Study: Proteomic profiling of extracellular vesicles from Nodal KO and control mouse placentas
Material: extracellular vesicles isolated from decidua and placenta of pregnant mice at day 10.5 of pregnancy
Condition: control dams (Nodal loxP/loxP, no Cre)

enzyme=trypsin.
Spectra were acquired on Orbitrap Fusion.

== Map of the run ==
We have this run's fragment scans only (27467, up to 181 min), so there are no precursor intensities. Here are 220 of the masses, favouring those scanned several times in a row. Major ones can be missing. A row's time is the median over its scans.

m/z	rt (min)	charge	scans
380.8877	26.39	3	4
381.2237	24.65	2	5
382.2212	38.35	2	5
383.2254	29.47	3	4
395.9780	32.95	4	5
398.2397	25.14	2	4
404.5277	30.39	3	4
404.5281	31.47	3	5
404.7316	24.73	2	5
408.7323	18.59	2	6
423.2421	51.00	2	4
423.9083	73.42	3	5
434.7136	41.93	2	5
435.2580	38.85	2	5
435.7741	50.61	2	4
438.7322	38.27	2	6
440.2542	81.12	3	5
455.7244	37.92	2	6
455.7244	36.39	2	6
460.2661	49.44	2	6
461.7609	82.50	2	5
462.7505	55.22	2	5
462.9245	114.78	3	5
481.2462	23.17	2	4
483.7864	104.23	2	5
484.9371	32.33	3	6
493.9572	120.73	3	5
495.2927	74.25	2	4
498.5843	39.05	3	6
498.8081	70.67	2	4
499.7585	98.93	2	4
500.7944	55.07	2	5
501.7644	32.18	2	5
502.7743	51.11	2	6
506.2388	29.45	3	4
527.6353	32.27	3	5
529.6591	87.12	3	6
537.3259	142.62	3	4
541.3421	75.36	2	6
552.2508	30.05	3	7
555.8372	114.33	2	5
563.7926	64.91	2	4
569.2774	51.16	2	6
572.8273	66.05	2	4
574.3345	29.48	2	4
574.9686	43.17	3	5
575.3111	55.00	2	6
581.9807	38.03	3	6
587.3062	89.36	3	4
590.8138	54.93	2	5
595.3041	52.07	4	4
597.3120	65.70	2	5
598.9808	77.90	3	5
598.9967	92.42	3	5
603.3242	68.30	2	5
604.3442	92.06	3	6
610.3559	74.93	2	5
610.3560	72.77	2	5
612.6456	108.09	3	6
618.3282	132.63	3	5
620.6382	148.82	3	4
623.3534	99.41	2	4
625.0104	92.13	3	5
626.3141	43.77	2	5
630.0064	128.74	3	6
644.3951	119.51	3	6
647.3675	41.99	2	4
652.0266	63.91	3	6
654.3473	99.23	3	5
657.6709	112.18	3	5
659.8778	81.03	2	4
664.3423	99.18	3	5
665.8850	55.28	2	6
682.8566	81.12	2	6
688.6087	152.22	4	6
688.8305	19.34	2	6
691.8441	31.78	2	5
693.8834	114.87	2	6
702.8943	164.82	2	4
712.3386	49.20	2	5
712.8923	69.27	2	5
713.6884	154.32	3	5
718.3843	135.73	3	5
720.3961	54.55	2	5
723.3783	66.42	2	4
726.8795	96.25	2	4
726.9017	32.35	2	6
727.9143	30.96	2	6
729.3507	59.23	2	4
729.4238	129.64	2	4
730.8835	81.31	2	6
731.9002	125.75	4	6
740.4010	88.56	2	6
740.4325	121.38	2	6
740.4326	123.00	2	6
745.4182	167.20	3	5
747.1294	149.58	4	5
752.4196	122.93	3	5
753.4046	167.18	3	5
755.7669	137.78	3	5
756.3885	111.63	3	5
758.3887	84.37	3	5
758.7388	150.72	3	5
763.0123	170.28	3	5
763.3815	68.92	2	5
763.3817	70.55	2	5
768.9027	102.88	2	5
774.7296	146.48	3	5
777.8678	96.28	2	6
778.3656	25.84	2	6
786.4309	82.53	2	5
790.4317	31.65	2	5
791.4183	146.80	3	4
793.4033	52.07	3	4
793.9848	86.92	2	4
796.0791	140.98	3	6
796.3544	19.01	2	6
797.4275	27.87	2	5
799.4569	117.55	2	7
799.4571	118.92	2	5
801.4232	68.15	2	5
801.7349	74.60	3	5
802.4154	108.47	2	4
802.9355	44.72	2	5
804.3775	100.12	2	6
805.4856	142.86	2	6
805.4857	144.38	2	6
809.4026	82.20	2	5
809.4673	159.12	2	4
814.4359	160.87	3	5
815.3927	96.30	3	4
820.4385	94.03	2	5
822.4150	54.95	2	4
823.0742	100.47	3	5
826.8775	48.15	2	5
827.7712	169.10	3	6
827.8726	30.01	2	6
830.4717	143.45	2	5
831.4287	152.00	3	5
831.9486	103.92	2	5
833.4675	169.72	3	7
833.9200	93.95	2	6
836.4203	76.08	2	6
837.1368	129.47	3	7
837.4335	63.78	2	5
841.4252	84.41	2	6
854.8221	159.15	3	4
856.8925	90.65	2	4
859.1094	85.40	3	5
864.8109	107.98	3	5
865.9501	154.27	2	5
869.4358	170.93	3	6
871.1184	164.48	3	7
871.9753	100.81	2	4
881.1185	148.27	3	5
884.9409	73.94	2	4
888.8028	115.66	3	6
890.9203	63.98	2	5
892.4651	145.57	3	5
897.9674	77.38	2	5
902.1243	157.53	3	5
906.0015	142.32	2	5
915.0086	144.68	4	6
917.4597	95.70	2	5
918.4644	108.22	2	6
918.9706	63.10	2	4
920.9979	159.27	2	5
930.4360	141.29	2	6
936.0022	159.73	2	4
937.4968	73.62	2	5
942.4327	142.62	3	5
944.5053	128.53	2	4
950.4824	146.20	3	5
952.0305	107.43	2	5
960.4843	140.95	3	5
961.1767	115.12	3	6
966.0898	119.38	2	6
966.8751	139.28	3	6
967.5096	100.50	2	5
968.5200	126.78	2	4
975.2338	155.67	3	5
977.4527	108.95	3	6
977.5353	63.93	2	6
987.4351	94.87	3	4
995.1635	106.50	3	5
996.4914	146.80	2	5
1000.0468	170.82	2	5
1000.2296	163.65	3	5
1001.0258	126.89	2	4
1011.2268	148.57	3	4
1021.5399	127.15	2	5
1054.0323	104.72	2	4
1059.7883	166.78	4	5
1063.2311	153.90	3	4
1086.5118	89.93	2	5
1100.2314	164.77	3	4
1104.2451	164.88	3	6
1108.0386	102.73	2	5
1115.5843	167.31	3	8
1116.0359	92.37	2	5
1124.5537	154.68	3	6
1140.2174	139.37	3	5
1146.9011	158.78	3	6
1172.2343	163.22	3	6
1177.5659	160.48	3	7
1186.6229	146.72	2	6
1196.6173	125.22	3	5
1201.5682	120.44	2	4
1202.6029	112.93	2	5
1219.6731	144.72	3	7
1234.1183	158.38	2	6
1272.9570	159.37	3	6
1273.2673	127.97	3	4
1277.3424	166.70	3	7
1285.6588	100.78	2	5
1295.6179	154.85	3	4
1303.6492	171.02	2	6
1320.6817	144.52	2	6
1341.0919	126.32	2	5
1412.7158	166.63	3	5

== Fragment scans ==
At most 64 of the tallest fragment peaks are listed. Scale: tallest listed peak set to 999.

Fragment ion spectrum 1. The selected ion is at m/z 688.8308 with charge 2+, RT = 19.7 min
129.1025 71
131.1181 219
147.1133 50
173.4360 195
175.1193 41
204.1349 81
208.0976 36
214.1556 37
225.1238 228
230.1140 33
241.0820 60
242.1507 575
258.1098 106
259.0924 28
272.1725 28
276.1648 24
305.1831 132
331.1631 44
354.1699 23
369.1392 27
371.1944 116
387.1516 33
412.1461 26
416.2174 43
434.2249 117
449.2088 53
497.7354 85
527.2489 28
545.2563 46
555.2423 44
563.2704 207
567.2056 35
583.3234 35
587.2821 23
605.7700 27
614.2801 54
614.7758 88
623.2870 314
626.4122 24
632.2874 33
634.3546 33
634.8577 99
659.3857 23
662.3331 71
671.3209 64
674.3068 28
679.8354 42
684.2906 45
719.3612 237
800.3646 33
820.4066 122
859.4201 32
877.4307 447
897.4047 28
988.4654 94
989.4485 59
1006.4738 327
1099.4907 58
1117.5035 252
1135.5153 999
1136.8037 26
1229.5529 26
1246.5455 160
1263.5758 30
Hits:
1) IQEEGTGVEETGK 99%
From: Alpha-2-macroglobulin-P (A2m, Q6GQT1)
Matched peaks:
- y1-18, 129.1025
- y1, 147.1133
- y2, 204.1349
- a2, 214.1556
- b2-17, 225.1238
- internal-QE-28, 230.1140
- internal-EE-18, 241.0820
- b2, 242.1507
- internal-QE, 258.1098
- internal-EE, 259.0924
- y3, 305.1831
- b3-17, 354.1699
- internal-QEE-18, 369.1392
- b3, 371.1944
- internal-QEE, 387.1516
- y4-18, 416.2174
- y4, 434.2249
- y5-18, 545.2563
- y5, 563.2704
- y12-18^2, 623.2870
- y12^2, 632.2874
- y6, 662.3331
- y7, 719.3612
- y8, 820.4066
- y9-18, 859.4201
- y9, 877.4307
- y10-18, 988.4654
- y10-17, 989.4485
- y10, 1006.4738
- y11-18, 1117.5035
- y11, 1135.5153
- y12-17, 1246.5455
- y12, 1263.5758

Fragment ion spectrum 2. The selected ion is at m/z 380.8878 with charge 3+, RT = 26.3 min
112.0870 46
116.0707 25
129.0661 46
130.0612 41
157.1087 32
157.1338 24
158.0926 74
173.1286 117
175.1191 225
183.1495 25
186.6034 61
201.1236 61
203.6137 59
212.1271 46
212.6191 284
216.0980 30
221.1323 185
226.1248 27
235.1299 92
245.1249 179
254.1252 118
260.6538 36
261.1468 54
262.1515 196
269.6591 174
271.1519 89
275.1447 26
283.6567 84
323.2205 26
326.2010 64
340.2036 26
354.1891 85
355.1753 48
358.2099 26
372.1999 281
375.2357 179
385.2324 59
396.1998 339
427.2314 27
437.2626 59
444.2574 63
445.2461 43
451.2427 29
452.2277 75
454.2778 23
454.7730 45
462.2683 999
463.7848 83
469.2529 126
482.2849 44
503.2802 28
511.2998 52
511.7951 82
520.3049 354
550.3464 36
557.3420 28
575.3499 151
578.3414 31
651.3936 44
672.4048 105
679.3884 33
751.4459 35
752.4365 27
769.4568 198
Hits:
1) TNRPPLSLSR 99%
From: Large ribosomal subunit protein eL18 (Rpl18, P35980)
Matched peaks:
- imm. R-17, 112.0870
- y1-18, 157.1087
- y1-17, 158.0926
- internal-LS-28, 173.1286
- y1, 175.1191
- b3^2, 186.6034
- internal-LS, 201.1236
- b2, 216.0980
- b4-18^2, 226.1248
- b4^2, 235.1299
- y2-17, 245.1249
- y2, 262.1515
- internal-NR, 271.1519
- b5-17^2, 275.1447
- b5^2, 283.6567
- b3-18, 354.1891
- b3-17, 355.1753
- y3-17, 358.2099
- b3, 372.1999
- y3, 375.2357
- y7^2, 385.2324
- y4-18, 444.2574
- y4-17, 445.2461
- b4-18, 451.2427
- b4-17, 452.2277
- y8-18^2, 454.2778
- y8-17^2, 454.7730
- y4, 462.2683
- b4, 469.2529
- y9-18^2, 511.2998
- y9-17^2, 511.7951
- y9^2, 520.3049
- y5-18, 557.3420
- y5, 575.3499
- a6, 651.3936
- y6, 672.4048
- b6, 679.3884
- y7-18, 751.4459
- y7-17, 752.4365
- y7, 769.4568

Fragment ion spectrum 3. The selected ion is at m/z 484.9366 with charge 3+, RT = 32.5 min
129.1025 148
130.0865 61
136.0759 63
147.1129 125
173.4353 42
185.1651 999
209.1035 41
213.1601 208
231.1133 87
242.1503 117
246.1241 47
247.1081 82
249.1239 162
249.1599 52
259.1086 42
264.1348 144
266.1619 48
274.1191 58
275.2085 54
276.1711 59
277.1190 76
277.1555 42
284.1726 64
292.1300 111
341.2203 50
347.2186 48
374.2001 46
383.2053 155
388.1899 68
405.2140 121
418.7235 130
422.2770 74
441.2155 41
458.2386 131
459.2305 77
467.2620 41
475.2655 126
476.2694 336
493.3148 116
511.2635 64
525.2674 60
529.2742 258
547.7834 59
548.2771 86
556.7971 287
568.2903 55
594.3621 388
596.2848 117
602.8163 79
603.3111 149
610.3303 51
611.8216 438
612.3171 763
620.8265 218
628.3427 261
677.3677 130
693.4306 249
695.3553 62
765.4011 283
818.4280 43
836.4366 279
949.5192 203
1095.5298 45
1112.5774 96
Hits:
1) VIQYLAHVASSHK 99%
From: Myosin-9 (Myh9, Q8VDD5) (or a close relative)
Matched peaks:
- y1-18, 129.1025
- y1-17, 130.0865
- imm. Y, 136.0759
- y1, 147.1129
- a2, 185.1651
- internal-AH, 209.1035
- b2, 213.1601
- internal-IQ, 242.1503
- internal-YL-28, 249.1599
- internal-QY-28, 264.1348
- y2-18, 266.1619
- internal-YL, 277.1555
- y2, 284.1726
- internal-QY, 292.1300
- b3, 341.2203
- y7-18^2, 374.2001
- y7^2, 383.2053
- internal-IQY, 405.2140
- y8^2, 418.7235
- y4, 458.2386
- y9^2, 475.2655
- y5-18, 511.2635
- y5, 529.2742
- y10^2, 556.7971
- y6-18, 610.3303
- y11-18^2, 611.8216
- y11-17^2, 612.3171
- y11^2, 620.8265
- y6, 628.3427
- y12^2, 677.3677
- y7, 765.4011
- y8-18, 818.4280
- y8, 836.4366
- y9, 949.5192
- y10, 1112.5774

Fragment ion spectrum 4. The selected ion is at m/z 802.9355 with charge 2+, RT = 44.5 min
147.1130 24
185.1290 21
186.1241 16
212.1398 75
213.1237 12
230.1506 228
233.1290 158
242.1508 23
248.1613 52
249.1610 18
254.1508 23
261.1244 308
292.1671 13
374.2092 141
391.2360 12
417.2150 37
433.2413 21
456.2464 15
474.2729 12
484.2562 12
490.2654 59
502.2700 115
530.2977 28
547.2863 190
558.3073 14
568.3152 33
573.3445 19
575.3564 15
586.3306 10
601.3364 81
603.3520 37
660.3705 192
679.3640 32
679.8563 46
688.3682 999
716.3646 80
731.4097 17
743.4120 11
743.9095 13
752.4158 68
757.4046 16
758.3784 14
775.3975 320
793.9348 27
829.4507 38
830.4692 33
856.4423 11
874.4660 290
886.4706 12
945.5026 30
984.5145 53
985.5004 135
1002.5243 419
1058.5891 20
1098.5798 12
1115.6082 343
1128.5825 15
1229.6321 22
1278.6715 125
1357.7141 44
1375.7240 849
Hits:
1) TKPYIQVDIGGGQTK 99%
From: Endoplasmic reticulum chaperone BiP (Hspa5, P20029)
Matched peaks:
- y1, 147.1130
- b2-18, 212.1398
- b2-17, 213.1237
- b2, 230.1506
- internal-PY-28, 233.1290
- internal-IQ, 242.1508
- y2, 248.1613
- y2 iso1, 249.1610
- internal-PY, 261.1244
- internal-PYI, 374.2092
- y4, 433.2413
- internal-IQVD, 456.2464
- b4, 490.2654
- internal-PYIQ, 502.2700
- y6, 547.2863
- b10^2, 558.3073
- a5, 575.3564
- b5-17, 586.3306
- internal-PYIQV, 601.3364
- b5, 603.3520
- y7, 660.3705
- b13^2, 679.3640
- y13-17^2, 679.8563
- y13^2, 688.3682
- internal-PYIQVD, 716.3646
- b6, 731.4097
- y14-18^2, 743.4120
- y14-18^2 iso1, 743.9095
- y14^2, 752.4158
- y8, 775.3975
- parent-18^2, 793.9348
- y9, 874.4660
- b8, 945.5026
- y10-18, 984.5145
- y10-17, 985.5004
- y10, 1002.5243
- b9, 1058.5891
- b10-17, 1098.5798
- b10, 1115.6082
- y12, 1278.6715
- b13, 1357.7141
- y13, 1375.7240

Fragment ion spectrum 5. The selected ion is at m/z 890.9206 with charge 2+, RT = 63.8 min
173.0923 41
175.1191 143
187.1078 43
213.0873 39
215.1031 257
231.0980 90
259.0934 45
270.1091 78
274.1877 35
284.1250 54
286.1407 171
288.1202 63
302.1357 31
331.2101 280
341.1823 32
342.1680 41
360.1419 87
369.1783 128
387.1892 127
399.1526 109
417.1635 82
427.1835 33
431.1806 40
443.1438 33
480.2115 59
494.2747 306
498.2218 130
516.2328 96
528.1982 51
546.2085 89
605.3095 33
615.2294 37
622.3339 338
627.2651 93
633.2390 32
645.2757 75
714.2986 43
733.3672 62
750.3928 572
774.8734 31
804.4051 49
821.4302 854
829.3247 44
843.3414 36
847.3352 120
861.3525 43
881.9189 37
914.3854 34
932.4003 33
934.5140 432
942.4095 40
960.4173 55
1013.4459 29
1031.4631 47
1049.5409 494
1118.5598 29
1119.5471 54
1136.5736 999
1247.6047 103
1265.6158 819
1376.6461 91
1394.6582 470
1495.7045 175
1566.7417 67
Hits:
1) VDATEESDLAQQYGVR 99%
From: Protein disulfide-isomerase (P4hb, P09103)
Matched peaks:
- internal-AT, 173.0923
- y1, 175.1191
- a2, 187.1078
- internal-TE-18, 213.0873
- b2, 215.1031
- internal-TE, 231.0980
- internal-EE, 259.0934
- internal-DAT-18, 270.1091
- y2, 274.1877
- internal-ATE-18, 284.1250
- b3, 286.1407
- internal-DAT, 288.1202
- internal-ATE, 302.1357
- y3, 331.2101
- internal-TEE, 360.1419
- b4-18, 369.1783
- b4, 387.1892
- internal-DATE, 417.1635
- internal-ATEE, 431.1806
- y4, 494.2747
- b5-18, 498.2218
- b5, 516.2328
- y5-17, 605.3095
- y5, 622.3339
- b6-18, 627.2651
- b6, 645.2757
- b7-18, 714.2986
- y6-17, 733.3672
- y6, 750.3928
- y14-18^2, 774.8734
- y7-17, 804.4051
- y7, 821.4302
- b8-18, 829.3247
- b8, 847.3352
- parent-18^2, 881.9189
- y8, 934.5140
- b9-18, 942.4095
- b9, 960.4173
- b10-18, 1013.4459
- b10, 1031.4631
- y9, 1049.5409
- y10-18, 1118.5598
- y10-17, 1119.5471
- y10, 1136.5736
- y11-18, 1247.6047
- y11, 1265.6158
- y12-18, 1376.6461
- y12, 1394.6582
- y13, 1495.7045
- y14, 1566.7417

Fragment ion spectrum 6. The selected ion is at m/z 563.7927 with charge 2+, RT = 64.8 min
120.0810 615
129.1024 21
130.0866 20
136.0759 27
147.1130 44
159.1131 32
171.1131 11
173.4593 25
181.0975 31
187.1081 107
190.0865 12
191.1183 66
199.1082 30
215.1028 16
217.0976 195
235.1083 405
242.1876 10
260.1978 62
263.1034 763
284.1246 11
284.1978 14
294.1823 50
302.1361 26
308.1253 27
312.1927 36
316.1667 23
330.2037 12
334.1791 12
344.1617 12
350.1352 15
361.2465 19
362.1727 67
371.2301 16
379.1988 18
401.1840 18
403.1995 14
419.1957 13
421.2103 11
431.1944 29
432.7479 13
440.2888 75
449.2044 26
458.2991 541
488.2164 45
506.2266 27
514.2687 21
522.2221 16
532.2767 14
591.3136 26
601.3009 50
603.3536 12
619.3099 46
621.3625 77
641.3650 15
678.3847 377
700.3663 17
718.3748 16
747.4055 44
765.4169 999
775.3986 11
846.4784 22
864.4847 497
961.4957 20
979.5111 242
Hits:
1) FDVSGYPTIK 50%
2) FDVSGYPTLK 50%
The I/L forms fit the peaks equally well.
From: Protein disulfide-isomerase A4 (Pdia4, P08003)
Matched peaks (top candidate):
- imm. F, 120.0810
- y1-18, 129.1024
- y1-17, 130.0866
- imm. Y, 136.0759
- y1, 147.1130
- internal-VS-28, 159.1131
- internal-PT-28, 171.1131
- internal-PT-18, 181.0975
- internal-VS, 187.1081
- internal-PT, 199.1082
- internal-DV, 215.1028
- a2, 235.1083
- y2-18, 242.1876
- y2, 260.1978
- b2, 263.1034
- internal-DVS-18, 284.1246
- internal-PTI-18, 294.1823
- internal-DVS, 302.1361
- internal-SGY, 308.1253
- internal-PTI, 312.1927
- a3, 334.1791
- b3-18, 344.1617
- y3, 361.2465
- b3, 362.1727
- internal-GYPT, 419.1957
- a4, 421.2103
- b4-18, 431.1944
- y8^2, 432.7479
- y4-18, 440.2888
- b4, 449.2044
- y4, 458.2991
- b5-18, 488.2164
- b5, 506.2266
- y5-18, 603.3536
- y5, 621.3625
- y6, 678.3847
- y7-18, 747.4055
- y7, 765.4169
- y8-18, 846.4784
- y8, 864.4847
- y9-18, 961.4957
- y9, 979.5111

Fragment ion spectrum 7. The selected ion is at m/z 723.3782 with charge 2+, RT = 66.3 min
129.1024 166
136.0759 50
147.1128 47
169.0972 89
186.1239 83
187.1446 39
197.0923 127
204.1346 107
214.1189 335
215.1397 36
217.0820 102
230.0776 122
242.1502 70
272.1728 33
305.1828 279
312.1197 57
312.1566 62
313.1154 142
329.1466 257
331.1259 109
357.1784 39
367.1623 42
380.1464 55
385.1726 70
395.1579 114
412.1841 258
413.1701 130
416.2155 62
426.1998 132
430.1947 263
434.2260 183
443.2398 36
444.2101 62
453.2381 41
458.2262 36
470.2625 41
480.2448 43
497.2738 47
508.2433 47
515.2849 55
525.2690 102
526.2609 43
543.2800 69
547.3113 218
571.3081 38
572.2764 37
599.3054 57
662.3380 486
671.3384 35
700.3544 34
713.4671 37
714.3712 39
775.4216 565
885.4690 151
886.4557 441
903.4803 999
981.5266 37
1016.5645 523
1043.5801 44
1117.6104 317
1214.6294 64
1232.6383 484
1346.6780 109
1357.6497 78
Hits:
1) VNDTIQIDLETGK 99%
From: Small ribosomal subunit protein eS4 (Rps4x, P62702)
Matched peaks:
- y1-18, 129.1024
- y1, 147.1128
- a2, 186.1239
- internal-TI-28, 187.1446
- b2-17, 197.0923
- y2, 204.1346
- b2, 214.1189
- internal-TI, 215.1397
- internal-DT, 217.0820
- internal-ND, 230.0776
- internal-IQ, 242.1502
- y3, 305.1828
- b3-17, 312.1197
- internal-NDT-18, 313.1154
- b3, 329.1466
- internal-NDT, 331.1259
- internal-QID, 357.1784
- b4-18, 412.1841
- b4-17, 413.1701
- y4-18, 416.2155
- b4, 430.1947
- y4, 434.2260
- y8-18^2, 443.2398
- internal-NDTI, 444.2101
- internal-DTIQ, 458.2262
- internal-IQID, 470.2625
- a5, 515.2849
- b5-18, 525.2690
- b5, 543.2800
- y5, 547.3113
- y6, 662.3380
- b6, 671.3384
- parent-18^2, 714.3712
- y7, 775.4216
- y8-18, 885.4690
- y8-17, 886.4557
- y8, 903.4803
- y9, 1016.5645
- y10, 1117.6104
- y11-18, 1214.6294
- y11, 1232.6383
- y12, 1346.6780

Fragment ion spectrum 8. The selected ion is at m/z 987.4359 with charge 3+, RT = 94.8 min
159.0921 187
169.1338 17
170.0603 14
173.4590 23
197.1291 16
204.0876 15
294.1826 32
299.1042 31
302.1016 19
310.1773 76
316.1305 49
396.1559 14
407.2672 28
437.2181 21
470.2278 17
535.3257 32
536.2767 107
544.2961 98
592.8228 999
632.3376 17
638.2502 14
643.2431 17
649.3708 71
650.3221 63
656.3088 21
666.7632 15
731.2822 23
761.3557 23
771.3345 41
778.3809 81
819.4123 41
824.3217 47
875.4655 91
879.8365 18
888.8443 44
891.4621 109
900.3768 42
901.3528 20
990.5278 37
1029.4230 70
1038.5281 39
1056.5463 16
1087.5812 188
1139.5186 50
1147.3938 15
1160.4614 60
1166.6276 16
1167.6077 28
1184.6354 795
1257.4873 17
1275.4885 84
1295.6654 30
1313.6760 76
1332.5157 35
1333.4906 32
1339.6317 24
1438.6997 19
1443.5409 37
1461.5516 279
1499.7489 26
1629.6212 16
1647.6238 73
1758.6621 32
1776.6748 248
Hits:
1) KPEDWDEEMDGEWEPPVIQNPEYK 99%
From: Calreticulin (Calr, P14211)
Matched peaks:
- imm. W, 159.0921
- internal-PV-28, 169.1338
- internal-PV, 197.1291
- internal-PPV, 294.1826
- internal-DGE, 302.1016
- y2, 310.1773
- internal-EW, 316.1305
- internal-PPVI, 407.2672
- b4, 470.2278
- internal-PPVIQ, 535.3257
- y4, 536.2767
- y9^2, 544.2961
- y10^2, 592.8228
- b10^2, 638.2502
- internal-PEDWD, 643.2431
- internal-PPVIQN, 649.3708
- y5, 650.3221
- b5, 656.3088
- b11^2, 666.7632
- b12^2, 731.2822
- y6-17, 761.3557
- b6, 771.3345
- y6, 778.3809
- b13^2, 824.3217
- b14-18^2, 879.8365
- b14^2, 888.8443
- y7, 891.4621
- b7, 900.3768
- y8, 990.5278
- b8, 1029.4230
- y9, 1087.5812
- b9, 1160.4614
- y10-18, 1166.6276
- y10-17, 1167.6077
- y10, 1184.6354
- b10-18, 1257.4873
- b10, 1275.4885
- y11-18, 1295.6654
- y11, 1313.6760
- b11, 1332.5157
- b12-18, 1443.5409
- b12, 1461.5516
- y12, 1499.7489
- b13-18, 1629.6212
- b13, 1647.6238
- b14-18, 1758.6621
- b14, 1776.6748

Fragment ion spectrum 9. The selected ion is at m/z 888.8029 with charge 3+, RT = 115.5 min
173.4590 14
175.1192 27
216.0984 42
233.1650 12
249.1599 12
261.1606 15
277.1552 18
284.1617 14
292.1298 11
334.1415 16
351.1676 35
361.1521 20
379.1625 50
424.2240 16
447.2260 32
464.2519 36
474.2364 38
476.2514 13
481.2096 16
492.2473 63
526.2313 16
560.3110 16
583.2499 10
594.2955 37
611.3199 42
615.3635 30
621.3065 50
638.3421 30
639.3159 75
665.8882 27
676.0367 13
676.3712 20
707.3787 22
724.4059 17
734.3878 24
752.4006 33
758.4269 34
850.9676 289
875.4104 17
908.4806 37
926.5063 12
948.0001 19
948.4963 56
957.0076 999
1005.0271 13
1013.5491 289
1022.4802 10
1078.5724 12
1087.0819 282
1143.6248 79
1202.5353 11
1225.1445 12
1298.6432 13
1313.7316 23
Hits:
1) SGAYLFLPDGQGQPYVSLRPPFVR 90%
From: Alpha-mannosidase 2 (Man2a1, P27046)
Matched peaks:
- y1, 175.1192
- b3, 216.0984
- internal-LF-28, 233.1650
- internal-YL-28, 249.1599
- internal-LF, 261.1606
- internal-YL, 277.1552
- internal-GAY, 292.1298
- a4, 351.1676
- b4-18, 361.1521
- b4, 379.1625
- internal-YLF, 424.2240
- internal-PYVS, 447.2260
- a5, 464.2519
- b5-18, 474.2364
- b5, 492.2473
- internal-PYVSL, 560.3110
- internal-PDGQGQ, 583.2499
- a6, 611.3199
- y5, 615.3635
- b6-18, 621.3065
- b6, 639.3159
- y11^2, 665.8882
- a7, 724.4059
- b7-18, 734.3878
- b7, 752.4006
- y13^2, 758.4269
- y15^2, 850.9676
- y16^2, 908.4806
- y17-18^2, 948.0001
- y17-17^2, 948.4963
- y17^2, 957.0076
- y18-17^2, 1005.0271
- y18^2, 1013.5491
- y19-17^2, 1078.5724
- y19^2, 1087.0819
- y20^2, 1143.6248
- y11-17, 1313.7316

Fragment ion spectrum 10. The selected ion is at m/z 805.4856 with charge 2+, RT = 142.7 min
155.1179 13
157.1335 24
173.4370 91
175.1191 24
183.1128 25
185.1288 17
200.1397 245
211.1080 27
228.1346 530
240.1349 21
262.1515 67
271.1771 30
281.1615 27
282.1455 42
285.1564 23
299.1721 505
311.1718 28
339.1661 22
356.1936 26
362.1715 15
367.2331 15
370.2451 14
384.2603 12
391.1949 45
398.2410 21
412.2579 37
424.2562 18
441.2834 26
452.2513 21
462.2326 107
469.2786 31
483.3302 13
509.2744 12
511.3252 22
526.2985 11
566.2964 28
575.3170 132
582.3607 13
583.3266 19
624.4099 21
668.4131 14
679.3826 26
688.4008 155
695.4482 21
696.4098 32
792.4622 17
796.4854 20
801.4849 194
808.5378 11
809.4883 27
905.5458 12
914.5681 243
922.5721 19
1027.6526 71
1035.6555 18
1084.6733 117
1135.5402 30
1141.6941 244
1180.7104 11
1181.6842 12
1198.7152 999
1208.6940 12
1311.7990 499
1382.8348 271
Hits:
1) NLALGGGLLLLLAESR 99%
From: Surfeit locus protein 4 (Surf4, Q64310)
Matched peaks:
- internal-LA-28, 157.1335
- y1, 175.1191
- internal-LA, 185.1288
- a2, 200.1397
- b2-17, 211.1080
- b2, 228.1346
- y2, 262.1515
- a3, 271.1771
- b3-18, 281.1615
- b3-17, 282.1455
- internal-LGGG, 285.1564
- b3, 299.1721
- a4, 384.2603
- y3, 391.1949
- b4, 412.2579
- a5, 441.2834
- b5-17, 452.2513
- y4, 462.2326
- b5, 469.2786
- b6-17, 509.2744
- b6, 526.2985
- b7-17, 566.2964
- y5, 575.3170
- b7, 583.3266
- a8, 668.4131
- b8-17, 679.3826
- y6, 688.4008
- b8, 696.4098
- b9-17, 792.4622
- parent-18^2, 796.4854
- y7, 801.4849
- b9, 809.4883
- b10-17, 905.5458
- y8, 914.5681
- b10, 922.5721
- y9, 1027.6526
- b11, 1035.6555
- y10, 1084.6733
- y11, 1141.6941
- y12-18, 1180.7104
- y12-17, 1181.6842
- y12, 1198.7152
- y13, 1311.7990
- y14, 1382.8348

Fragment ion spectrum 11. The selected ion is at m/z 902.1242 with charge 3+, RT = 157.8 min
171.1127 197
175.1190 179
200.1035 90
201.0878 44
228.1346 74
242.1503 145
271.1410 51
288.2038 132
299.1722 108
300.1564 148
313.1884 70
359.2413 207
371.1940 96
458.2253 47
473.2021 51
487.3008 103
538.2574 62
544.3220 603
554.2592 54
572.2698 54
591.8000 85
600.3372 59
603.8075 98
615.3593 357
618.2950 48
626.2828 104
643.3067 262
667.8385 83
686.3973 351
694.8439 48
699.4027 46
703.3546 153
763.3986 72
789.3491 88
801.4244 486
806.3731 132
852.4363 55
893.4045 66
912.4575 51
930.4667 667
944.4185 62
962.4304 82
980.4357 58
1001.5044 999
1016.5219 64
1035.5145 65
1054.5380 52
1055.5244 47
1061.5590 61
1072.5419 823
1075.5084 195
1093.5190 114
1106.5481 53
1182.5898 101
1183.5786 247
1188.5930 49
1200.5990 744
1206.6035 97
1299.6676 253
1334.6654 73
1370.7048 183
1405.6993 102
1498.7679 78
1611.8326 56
Hits:
1) AVEASNAYSSILQAVQAAEDAAGQALR 99%
From: Laminin subunit alpha-5 (Lama5, Q61001)
Matched peaks:
- b2, 171.1127
- y1, 175.1190
- internal-QA, 200.1035
- internal-EA, 201.0878
- internal-VQ, 228.1346
- internal-LQ, 242.1503
- internal-QAA, 271.1410
- y2, 288.2038
- internal-QAV, 299.1722
- b3, 300.1564
- internal-LQA, 313.1884
- y3, 359.2413
- b4, 371.1940
- b5, 458.2253
- y4, 487.3008
- y5, 544.3220
- b6-18, 554.2592
- b6, 572.2698
- y12-18^2, 591.8000
- y6, 615.3593
- b7-17, 626.2828
- b7, 643.3067
- y7, 686.3973
- b8-17, 789.3491
- y8, 801.4244
- b8, 806.3731
- b9, 893.4045
- y9-18, 912.4575
- y9, 930.4667
- b10-18, 962.4304
- b10, 980.4357
- y10, 1001.5044
- y11-18, 1054.5380
- y11-17, 1055.5244
- y11, 1072.5419
- b11-18, 1075.5084
- b11, 1093.5190
- y12-18, 1182.5898
- y12-17, 1183.5786
- b12-18, 1188.5930
- y12, 1200.5990
- b12, 1206.6035
- y13, 1299.6676
- b13, 1334.6654
- y14, 1370.7048
- b14, 1405.6993
- y15, 1498.7679

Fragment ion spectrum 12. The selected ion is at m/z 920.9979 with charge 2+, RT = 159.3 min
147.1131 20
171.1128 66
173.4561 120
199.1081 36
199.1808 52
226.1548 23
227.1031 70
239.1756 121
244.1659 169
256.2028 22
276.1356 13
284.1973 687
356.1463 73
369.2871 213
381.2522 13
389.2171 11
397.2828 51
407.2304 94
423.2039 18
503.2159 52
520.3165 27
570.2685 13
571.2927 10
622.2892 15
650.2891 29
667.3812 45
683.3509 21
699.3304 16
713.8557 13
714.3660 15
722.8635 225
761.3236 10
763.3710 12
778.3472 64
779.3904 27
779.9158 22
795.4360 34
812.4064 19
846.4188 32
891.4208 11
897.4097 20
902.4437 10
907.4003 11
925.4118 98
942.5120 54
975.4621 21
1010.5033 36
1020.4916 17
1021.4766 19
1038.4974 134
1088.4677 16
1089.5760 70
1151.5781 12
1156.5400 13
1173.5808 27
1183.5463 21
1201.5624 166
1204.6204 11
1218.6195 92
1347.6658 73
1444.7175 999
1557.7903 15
Hits:
1) LGLIPEEFFQFLYPK 99%
From: ATP synthase peripheral stalk subunit b, mitochondrial (Atp5pb, Q9CQQ7)
Matched peaks:
- y1, 147.1131
- b2, 171.1128
- internal-PE-28, 199.1081
- y2-18, 226.1548
- internal-PE, 227.1031
- y2, 244.1659
- a3, 256.2028
- internal-FQ, 276.1356
- b3, 284.1973
- internal-PEE, 356.1463
- a4, 369.2871
- internal-GLIP, 381.2522
- y3-18, 389.2171
- b4, 397.2828
- y3, 407.2304
- internal-FFQ, 423.2039
- internal-PEEF, 503.2159
- y4, 520.3165
- internal-FFQF, 570.2685
- internal-PEEFF, 650.2891
- y5, 667.3812
- y11-18^2, 713.8557
- y11-18^2 iso1, 714.3660
- y11^2, 722.8635
- internal-PEEFFQ, 778.3472
- y6, 795.4360
- y7, 942.5120
- y8, 1089.5760
- y9, 1218.6195
- y10, 1347.6658
- y11, 1444.7175
- y12, 1557.7903

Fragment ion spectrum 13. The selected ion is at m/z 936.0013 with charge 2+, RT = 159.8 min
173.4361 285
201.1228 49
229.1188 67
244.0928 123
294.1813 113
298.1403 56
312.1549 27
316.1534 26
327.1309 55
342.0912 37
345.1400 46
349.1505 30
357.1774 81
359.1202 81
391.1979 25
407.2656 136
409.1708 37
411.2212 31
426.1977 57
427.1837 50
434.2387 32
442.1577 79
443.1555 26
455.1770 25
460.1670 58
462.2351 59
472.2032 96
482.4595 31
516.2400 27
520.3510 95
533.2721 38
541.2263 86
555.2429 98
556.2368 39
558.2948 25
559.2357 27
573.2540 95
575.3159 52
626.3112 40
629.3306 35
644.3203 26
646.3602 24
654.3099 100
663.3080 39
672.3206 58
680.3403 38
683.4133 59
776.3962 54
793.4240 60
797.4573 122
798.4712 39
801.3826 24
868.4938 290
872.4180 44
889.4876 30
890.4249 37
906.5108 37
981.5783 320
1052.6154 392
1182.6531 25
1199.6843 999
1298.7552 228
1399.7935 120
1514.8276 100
Hits:
1) LDQDTVFALANYILFK 99%
From: Alpha-1-antitrypsin 1-2 (Serpina1b, P22599) (or a close relative)
Matched peaks:
- a2, 201.1228
- b2, 229.1188
- internal-DQ, 244.0928
- y2, 294.1813
- internal-DTV-18, 298.1403
- internal-DTV, 316.1534
- internal-QDT-18, 327.1309
- internal-QDT, 345.1400
- internal-ANY, 349.1505
- b3, 357.1774
- internal-DQD, 359.1202
- internal-NYI, 391.1979
- y3, 407.2656
- b4-17, 455.1770
- internal-DQDT, 460.1670
- internal-LANY, 462.2351
- b4, 472.2032
- y4, 520.3510
- b5-18, 555.2429
- b5-18 iso1, 556.2368
- b5, 573.2540
- a6, 644.3203
- b6-18, 654.3099
- b6, 672.3206
- y5, 683.4133
- y6, 797.4573
- y6 iso1, 798.4712
- b7-18, 801.3826
- y7, 868.4938
- b8-18, 872.4180
- b8, 890.4249
- y8, 981.5783
- y9, 1052.6154
- y10-17, 1182.6531
- y10, 1199.6843
- y11, 1298.7552
- y12, 1399.7935
- y13, 1514.8276

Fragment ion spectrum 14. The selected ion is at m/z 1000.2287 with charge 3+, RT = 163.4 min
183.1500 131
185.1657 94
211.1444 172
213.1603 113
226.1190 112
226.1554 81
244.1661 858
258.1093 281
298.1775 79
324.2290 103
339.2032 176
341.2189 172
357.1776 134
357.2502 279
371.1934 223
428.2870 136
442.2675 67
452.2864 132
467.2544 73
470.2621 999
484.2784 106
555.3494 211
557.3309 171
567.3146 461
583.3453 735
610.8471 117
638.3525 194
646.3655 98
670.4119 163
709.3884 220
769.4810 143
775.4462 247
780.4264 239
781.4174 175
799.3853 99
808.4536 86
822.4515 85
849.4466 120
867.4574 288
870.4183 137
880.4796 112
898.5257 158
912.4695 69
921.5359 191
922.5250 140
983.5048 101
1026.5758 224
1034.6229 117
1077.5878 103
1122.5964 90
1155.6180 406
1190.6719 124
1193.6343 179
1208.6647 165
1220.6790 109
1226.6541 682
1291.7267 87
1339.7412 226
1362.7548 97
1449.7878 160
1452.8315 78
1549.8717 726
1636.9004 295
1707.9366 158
Hits:
1) IVQEIPQLLDAAASPLIAEQEVLEALPK 99%
From: Neutral cholesterol ester hydrolase 1 (Nceh1, Q8BLF1)
Matched peaks:
- internal-IP-28, 183.1500
- a2, 185.1657
- internal-IP, 211.1444
- b2, 213.1603
- internal-PQ, 226.1190
- y2-18, 226.1554
- y2, 244.1661
- internal-QE, 258.1093
- internal-SPL, 298.1775
- internal-PLI, 324.2290
- internal-IPQ, 339.2032
- b3, 341.2189
- internal-VQE, 357.1776
- y3, 357.2502
- internal-QEI, 371.1934
- y4, 428.2870
- a4, 442.2675
- internal-IPQL, 452.2864
- b4, 470.2621
- a5, 555.3494
- y5, 557.3309
- internal-PQLLD, 567.3146
- b5, 583.3453
- internal-PQLLDA, 638.3525
- y6, 670.4119
- y7, 769.4810
- y14^2, 775.4462
- b7, 808.4536
- y8, 898.5257
- b8, 921.5359
- b8 iso1, 922.5250
- y9, 1026.5758
- b9, 1034.6229
- y10, 1155.6180
- y23^2, 1208.6647
- b11, 1220.6790
- y11, 1226.6541
- b12, 1291.7267
- y12, 1339.7412
- b13, 1362.7548
- b14, 1449.7878
- y13, 1452.8315
- y14, 1549.8717
- y15, 1636.9004
- y16, 1707.9366

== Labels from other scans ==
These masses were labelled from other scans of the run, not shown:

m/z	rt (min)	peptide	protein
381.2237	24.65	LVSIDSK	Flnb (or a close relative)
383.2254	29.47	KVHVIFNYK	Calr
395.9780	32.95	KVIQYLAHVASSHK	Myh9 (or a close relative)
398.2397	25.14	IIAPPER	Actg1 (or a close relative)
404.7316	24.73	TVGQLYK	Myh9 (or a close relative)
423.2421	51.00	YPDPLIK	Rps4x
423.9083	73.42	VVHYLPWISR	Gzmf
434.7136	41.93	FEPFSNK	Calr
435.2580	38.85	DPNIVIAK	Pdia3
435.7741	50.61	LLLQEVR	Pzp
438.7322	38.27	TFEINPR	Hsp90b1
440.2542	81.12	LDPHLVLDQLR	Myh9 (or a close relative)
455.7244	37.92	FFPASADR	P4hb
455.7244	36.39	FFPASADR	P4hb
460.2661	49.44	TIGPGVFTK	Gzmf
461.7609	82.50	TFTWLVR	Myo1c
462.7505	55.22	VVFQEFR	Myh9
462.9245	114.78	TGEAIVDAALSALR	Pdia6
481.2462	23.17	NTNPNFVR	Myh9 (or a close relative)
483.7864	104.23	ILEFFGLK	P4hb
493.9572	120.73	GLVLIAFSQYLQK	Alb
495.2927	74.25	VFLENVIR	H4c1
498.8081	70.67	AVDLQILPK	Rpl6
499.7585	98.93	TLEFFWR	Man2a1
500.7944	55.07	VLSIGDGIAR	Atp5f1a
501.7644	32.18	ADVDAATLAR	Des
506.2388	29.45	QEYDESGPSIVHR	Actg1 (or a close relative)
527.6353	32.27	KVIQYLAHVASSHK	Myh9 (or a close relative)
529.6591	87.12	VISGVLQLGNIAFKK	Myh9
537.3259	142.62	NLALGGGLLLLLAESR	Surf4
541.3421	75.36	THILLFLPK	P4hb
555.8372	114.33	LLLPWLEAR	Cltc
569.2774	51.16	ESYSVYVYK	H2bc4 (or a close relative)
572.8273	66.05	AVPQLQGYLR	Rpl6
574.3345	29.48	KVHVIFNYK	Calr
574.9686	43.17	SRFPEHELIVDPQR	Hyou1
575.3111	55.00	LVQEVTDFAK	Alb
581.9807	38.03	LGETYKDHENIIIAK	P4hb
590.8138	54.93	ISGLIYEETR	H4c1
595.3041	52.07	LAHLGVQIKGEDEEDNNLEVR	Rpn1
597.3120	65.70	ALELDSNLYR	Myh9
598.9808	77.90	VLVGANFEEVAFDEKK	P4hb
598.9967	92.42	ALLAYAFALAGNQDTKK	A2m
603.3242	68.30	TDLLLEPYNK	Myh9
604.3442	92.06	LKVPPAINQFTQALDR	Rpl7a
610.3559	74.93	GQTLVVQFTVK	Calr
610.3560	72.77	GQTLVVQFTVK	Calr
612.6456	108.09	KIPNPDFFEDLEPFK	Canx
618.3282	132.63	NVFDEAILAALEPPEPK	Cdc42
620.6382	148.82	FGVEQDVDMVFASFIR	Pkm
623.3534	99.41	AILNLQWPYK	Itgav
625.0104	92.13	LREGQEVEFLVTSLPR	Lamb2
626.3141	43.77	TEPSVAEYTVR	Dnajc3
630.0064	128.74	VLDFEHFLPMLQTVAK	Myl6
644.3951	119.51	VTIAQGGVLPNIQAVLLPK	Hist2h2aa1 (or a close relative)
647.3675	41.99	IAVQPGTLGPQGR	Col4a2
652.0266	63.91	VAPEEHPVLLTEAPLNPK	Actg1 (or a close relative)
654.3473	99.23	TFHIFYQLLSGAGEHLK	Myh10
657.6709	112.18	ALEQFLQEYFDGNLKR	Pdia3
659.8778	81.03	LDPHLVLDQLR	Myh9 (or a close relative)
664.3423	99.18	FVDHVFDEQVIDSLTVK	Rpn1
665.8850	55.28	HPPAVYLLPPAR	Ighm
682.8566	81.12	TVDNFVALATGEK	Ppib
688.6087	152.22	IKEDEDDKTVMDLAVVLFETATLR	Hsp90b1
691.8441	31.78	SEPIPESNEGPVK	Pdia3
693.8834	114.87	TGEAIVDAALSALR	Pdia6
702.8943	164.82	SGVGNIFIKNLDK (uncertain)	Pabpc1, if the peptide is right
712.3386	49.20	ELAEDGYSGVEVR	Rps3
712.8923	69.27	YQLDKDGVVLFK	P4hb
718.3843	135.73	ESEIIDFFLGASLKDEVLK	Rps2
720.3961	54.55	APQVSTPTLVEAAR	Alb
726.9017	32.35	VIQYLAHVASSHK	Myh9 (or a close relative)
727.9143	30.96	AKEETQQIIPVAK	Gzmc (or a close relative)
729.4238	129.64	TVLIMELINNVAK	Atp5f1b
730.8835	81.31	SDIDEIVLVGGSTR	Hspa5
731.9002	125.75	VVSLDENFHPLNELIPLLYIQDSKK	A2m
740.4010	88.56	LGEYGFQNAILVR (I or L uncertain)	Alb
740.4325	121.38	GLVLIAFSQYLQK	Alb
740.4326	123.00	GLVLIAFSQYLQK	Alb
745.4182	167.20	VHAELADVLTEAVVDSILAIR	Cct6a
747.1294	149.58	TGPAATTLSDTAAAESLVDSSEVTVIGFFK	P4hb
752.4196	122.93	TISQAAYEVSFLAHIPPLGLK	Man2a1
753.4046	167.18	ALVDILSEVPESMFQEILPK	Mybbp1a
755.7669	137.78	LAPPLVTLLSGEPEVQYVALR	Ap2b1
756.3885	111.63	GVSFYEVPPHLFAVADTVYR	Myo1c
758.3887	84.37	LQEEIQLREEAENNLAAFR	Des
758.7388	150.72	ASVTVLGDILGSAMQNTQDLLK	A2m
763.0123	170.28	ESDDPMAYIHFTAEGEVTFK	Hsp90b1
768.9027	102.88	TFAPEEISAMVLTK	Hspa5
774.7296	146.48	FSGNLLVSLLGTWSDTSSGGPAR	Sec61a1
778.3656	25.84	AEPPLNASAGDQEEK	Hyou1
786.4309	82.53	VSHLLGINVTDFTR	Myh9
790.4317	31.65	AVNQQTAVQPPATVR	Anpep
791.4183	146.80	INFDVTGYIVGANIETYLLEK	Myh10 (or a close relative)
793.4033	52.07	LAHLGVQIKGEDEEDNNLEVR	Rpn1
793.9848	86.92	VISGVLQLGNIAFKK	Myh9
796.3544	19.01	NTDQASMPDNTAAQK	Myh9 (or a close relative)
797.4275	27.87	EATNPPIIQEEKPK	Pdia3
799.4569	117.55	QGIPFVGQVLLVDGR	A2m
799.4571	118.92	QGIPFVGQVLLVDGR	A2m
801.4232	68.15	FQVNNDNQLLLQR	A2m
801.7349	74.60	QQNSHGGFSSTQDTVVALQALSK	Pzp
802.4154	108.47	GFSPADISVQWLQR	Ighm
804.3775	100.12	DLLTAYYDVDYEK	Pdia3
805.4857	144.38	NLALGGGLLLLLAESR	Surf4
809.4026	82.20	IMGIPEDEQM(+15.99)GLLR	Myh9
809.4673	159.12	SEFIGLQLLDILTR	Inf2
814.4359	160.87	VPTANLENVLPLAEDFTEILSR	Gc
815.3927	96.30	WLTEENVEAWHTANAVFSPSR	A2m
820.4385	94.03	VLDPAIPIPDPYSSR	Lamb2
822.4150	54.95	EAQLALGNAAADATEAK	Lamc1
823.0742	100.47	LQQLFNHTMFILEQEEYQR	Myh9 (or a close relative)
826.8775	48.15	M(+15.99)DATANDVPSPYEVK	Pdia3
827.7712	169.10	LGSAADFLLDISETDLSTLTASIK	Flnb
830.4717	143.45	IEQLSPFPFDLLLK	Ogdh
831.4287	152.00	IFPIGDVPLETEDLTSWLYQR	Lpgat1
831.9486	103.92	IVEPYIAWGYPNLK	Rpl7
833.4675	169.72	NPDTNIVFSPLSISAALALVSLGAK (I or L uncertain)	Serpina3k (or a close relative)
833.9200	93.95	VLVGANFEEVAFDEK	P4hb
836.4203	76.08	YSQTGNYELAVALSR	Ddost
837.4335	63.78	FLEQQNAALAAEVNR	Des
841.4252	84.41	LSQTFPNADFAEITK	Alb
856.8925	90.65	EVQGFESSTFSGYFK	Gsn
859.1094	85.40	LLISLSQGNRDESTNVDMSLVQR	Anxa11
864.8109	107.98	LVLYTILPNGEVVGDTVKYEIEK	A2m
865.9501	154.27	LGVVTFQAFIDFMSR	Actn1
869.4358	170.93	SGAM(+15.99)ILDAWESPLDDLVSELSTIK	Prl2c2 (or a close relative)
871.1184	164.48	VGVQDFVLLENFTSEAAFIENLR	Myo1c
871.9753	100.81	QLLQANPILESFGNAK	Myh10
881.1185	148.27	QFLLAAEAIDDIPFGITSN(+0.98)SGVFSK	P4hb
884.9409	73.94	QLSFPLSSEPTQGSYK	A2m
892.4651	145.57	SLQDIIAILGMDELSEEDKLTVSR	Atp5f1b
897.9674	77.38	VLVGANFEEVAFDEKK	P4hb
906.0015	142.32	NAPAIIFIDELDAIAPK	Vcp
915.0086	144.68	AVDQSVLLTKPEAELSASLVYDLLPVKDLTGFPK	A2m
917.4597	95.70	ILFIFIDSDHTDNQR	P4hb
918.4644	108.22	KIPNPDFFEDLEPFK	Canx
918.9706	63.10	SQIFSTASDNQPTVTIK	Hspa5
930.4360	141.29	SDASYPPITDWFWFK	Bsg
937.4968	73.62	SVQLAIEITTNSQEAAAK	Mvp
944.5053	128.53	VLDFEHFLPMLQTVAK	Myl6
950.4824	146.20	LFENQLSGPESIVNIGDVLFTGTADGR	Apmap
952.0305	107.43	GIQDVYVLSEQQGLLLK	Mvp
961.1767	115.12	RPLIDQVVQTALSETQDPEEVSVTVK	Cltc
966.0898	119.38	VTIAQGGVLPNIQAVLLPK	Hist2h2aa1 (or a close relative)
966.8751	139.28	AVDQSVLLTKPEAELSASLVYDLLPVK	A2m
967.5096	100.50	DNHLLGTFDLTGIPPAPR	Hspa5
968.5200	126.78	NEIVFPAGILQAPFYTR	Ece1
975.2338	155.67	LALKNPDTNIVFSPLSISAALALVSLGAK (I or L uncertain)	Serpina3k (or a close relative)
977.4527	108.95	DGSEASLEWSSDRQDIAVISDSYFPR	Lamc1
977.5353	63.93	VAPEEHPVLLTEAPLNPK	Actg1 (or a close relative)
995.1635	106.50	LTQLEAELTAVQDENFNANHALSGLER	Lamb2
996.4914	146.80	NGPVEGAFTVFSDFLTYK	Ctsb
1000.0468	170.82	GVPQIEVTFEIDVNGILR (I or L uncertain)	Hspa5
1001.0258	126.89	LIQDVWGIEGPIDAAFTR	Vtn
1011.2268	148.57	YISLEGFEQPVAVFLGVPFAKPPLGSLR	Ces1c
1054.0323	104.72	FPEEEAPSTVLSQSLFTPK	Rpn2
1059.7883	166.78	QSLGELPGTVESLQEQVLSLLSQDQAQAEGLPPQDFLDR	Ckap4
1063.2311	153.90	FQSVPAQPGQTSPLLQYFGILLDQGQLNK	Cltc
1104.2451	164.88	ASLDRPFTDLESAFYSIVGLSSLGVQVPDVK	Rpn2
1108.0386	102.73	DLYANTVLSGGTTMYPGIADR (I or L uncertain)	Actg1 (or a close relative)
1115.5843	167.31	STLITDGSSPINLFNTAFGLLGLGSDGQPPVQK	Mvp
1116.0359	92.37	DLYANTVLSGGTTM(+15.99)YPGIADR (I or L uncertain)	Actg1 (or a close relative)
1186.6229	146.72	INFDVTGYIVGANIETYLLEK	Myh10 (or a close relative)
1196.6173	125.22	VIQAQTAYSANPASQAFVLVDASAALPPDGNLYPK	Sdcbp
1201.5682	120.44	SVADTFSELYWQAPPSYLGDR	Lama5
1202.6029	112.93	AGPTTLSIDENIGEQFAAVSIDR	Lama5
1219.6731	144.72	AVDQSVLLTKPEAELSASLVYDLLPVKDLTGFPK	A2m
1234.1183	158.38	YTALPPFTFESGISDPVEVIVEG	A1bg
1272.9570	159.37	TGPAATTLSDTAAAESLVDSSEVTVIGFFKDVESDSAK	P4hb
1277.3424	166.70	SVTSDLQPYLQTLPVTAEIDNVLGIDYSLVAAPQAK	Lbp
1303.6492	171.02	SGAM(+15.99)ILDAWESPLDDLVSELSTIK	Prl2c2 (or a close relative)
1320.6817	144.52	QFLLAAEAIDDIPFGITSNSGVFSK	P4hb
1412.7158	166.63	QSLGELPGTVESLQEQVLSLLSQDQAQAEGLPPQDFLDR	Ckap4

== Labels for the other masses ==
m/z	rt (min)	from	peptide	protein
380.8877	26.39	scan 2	TNRPPLSLSR	Rpl18
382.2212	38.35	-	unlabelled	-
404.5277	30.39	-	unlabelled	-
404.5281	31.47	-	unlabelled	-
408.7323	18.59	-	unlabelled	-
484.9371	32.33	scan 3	VIQYLAHVASSHK	Myh9 (or a close relative)
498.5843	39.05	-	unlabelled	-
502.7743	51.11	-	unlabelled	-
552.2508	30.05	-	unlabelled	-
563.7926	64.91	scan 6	FDVSGYPTIK (I or L uncertain)	Pdia4
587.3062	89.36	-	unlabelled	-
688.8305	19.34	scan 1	IQEEGTGVEETGK	A2m
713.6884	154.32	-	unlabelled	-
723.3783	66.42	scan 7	VNDTIQIDLETGK	Rps4x
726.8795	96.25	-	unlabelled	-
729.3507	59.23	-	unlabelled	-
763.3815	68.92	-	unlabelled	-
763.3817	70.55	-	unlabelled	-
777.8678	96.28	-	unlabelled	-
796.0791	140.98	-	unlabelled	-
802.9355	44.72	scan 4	TKPYIQVDIGGGQTK	Hspa5
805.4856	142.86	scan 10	NLALGGGLLLLLAESR	Surf4
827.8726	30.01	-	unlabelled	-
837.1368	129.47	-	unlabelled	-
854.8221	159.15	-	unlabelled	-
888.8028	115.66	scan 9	SGAYLFLPDGQGQPYVSLRPPFVR	Man2a1
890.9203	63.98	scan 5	VDATEESDLAQQYGVR	P4hb
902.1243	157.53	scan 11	AVEASNAYSSILQAVQAAEDAAGQALR	Lama5
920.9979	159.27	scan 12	LGLIPEEFFQFLYPK	Atp5pb
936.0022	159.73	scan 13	LDQDTVFALANYILFK	Serpina1b (or a close relative)
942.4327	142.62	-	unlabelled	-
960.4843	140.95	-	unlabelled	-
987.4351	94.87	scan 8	KPEDWDEEMDGEWEPPVIQNPEYK	Calr
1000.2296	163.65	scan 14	IVQEIPQLLDAAASPLIAEQEVLEALPK	Nceh1
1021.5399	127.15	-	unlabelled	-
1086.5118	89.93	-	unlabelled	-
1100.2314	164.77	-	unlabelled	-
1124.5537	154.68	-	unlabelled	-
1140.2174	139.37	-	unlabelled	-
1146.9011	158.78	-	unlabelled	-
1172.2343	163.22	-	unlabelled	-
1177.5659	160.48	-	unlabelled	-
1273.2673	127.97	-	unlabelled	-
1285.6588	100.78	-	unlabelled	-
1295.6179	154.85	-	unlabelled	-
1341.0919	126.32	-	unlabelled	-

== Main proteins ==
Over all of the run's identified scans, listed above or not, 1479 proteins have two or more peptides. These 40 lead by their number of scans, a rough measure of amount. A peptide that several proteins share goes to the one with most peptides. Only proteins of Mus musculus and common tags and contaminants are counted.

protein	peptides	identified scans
Myosin-9 (Myh9, Q8VDD5)	139	652
Alpha-2-macroglobulin-P (A2m, Q6GQT1)	87	489
Actin, cytoplasmic 2 (Actg1, P63260) (or a close relative)	33	483
Endoplasmin (Hsp90b1, P08113)	65	423
Endoplasmic reticulum chaperone BiP (Hspa5, P20029)	46	386
Protein disulfide-isomerase (P4hb, P09103)	56	351
Albumin (Alb, P07724)	62	336
Clathrin heavy chain 1 (Cltc, Q68FD5)	101	265
Pregnancy zone protein (Pzp, Q61838)	66	237
Laminin subunit beta-2 (Lamb2, Q61292)	86	232
Laminin subunit alpha-5 (Lama5, Q61001)	87	231
Major vault protein (Mvp, Q9EQK5)	55	220
Laminin subunit gamma-1 (Lamc1, P02468)	79	212
Protein disulfide-isomerase A3 (Pdia3, P27773)	43	209
Alpha-mannosidase 2 (Man2a1, P27046)	55	186
Calreticulin (Calr, P14211)	27	182
Spectrin alpha chain, non-erythrocytic 1 (Sptan1, P16546)	93	140
Basement membrane-specific heparan sulfate proteoglycan core protein (Hspg2, Q05793)	69	138
Hypoxia up-regulated protein 1 (Hyou1, Q9JKR6)	50	129
Serotransferrin (Tf, Q921I1)	48	128
Alpha-actinin-1 (Actn1, Q7TPR4)	54	124
Unconventional myosin-Ic (Myo1c, Q9WTI7)	52	124
Myosin-10 (Myh10, Q61879)	65	119
Filamin-B (Flnb, Q80X90)	74	112
Protein disulfide-isomerase A6 (Pdia6, Q922R8)	21	108
Annexin A2 (Anxa2, P07356)	31	106
Protein disulfide-isomerase A4 (Pdia4, P08003)	48	105
3 beta-hydroxysteroid dehydrogenase/Delta 5-->4-isomerase type 6 (Hsd3b6, O35469)	29	105
Laminin subunit beta-1 (Lamb1, P02469)	53	101
Desmin (Des, P31001)	37	100
Dolichyl-diphosphooligosaccharide--protein glycosyltransferase subunit 1 (Rpn1, Q91YQ5)	37	99
Large ribosomal subunit protein uL1 (Rpl10a, P53026)	13	99
Sodium/potassium-transporting ATPase subunit alpha-1 (Atp1a1, Q8VDN2)	39	98
Neutral alpha-glucosidase AB (Ganab, Q8BHN3)	42	96
Myoferlin (Myof, Q69ZN7)	62	94
UDP-glucose:glycoprotein glucosyltransferase 1 (Uggt1, Q6P5E4)	53	94
Calnexin (Canx, P35564)	29	93
Filamin-C (Flnc, Q8VHX6)	57	91
Tripeptidyl-peptidase 2 (Tpp2, Q64514)	52	83
Fibronectin (Fn1, P11276)	43	83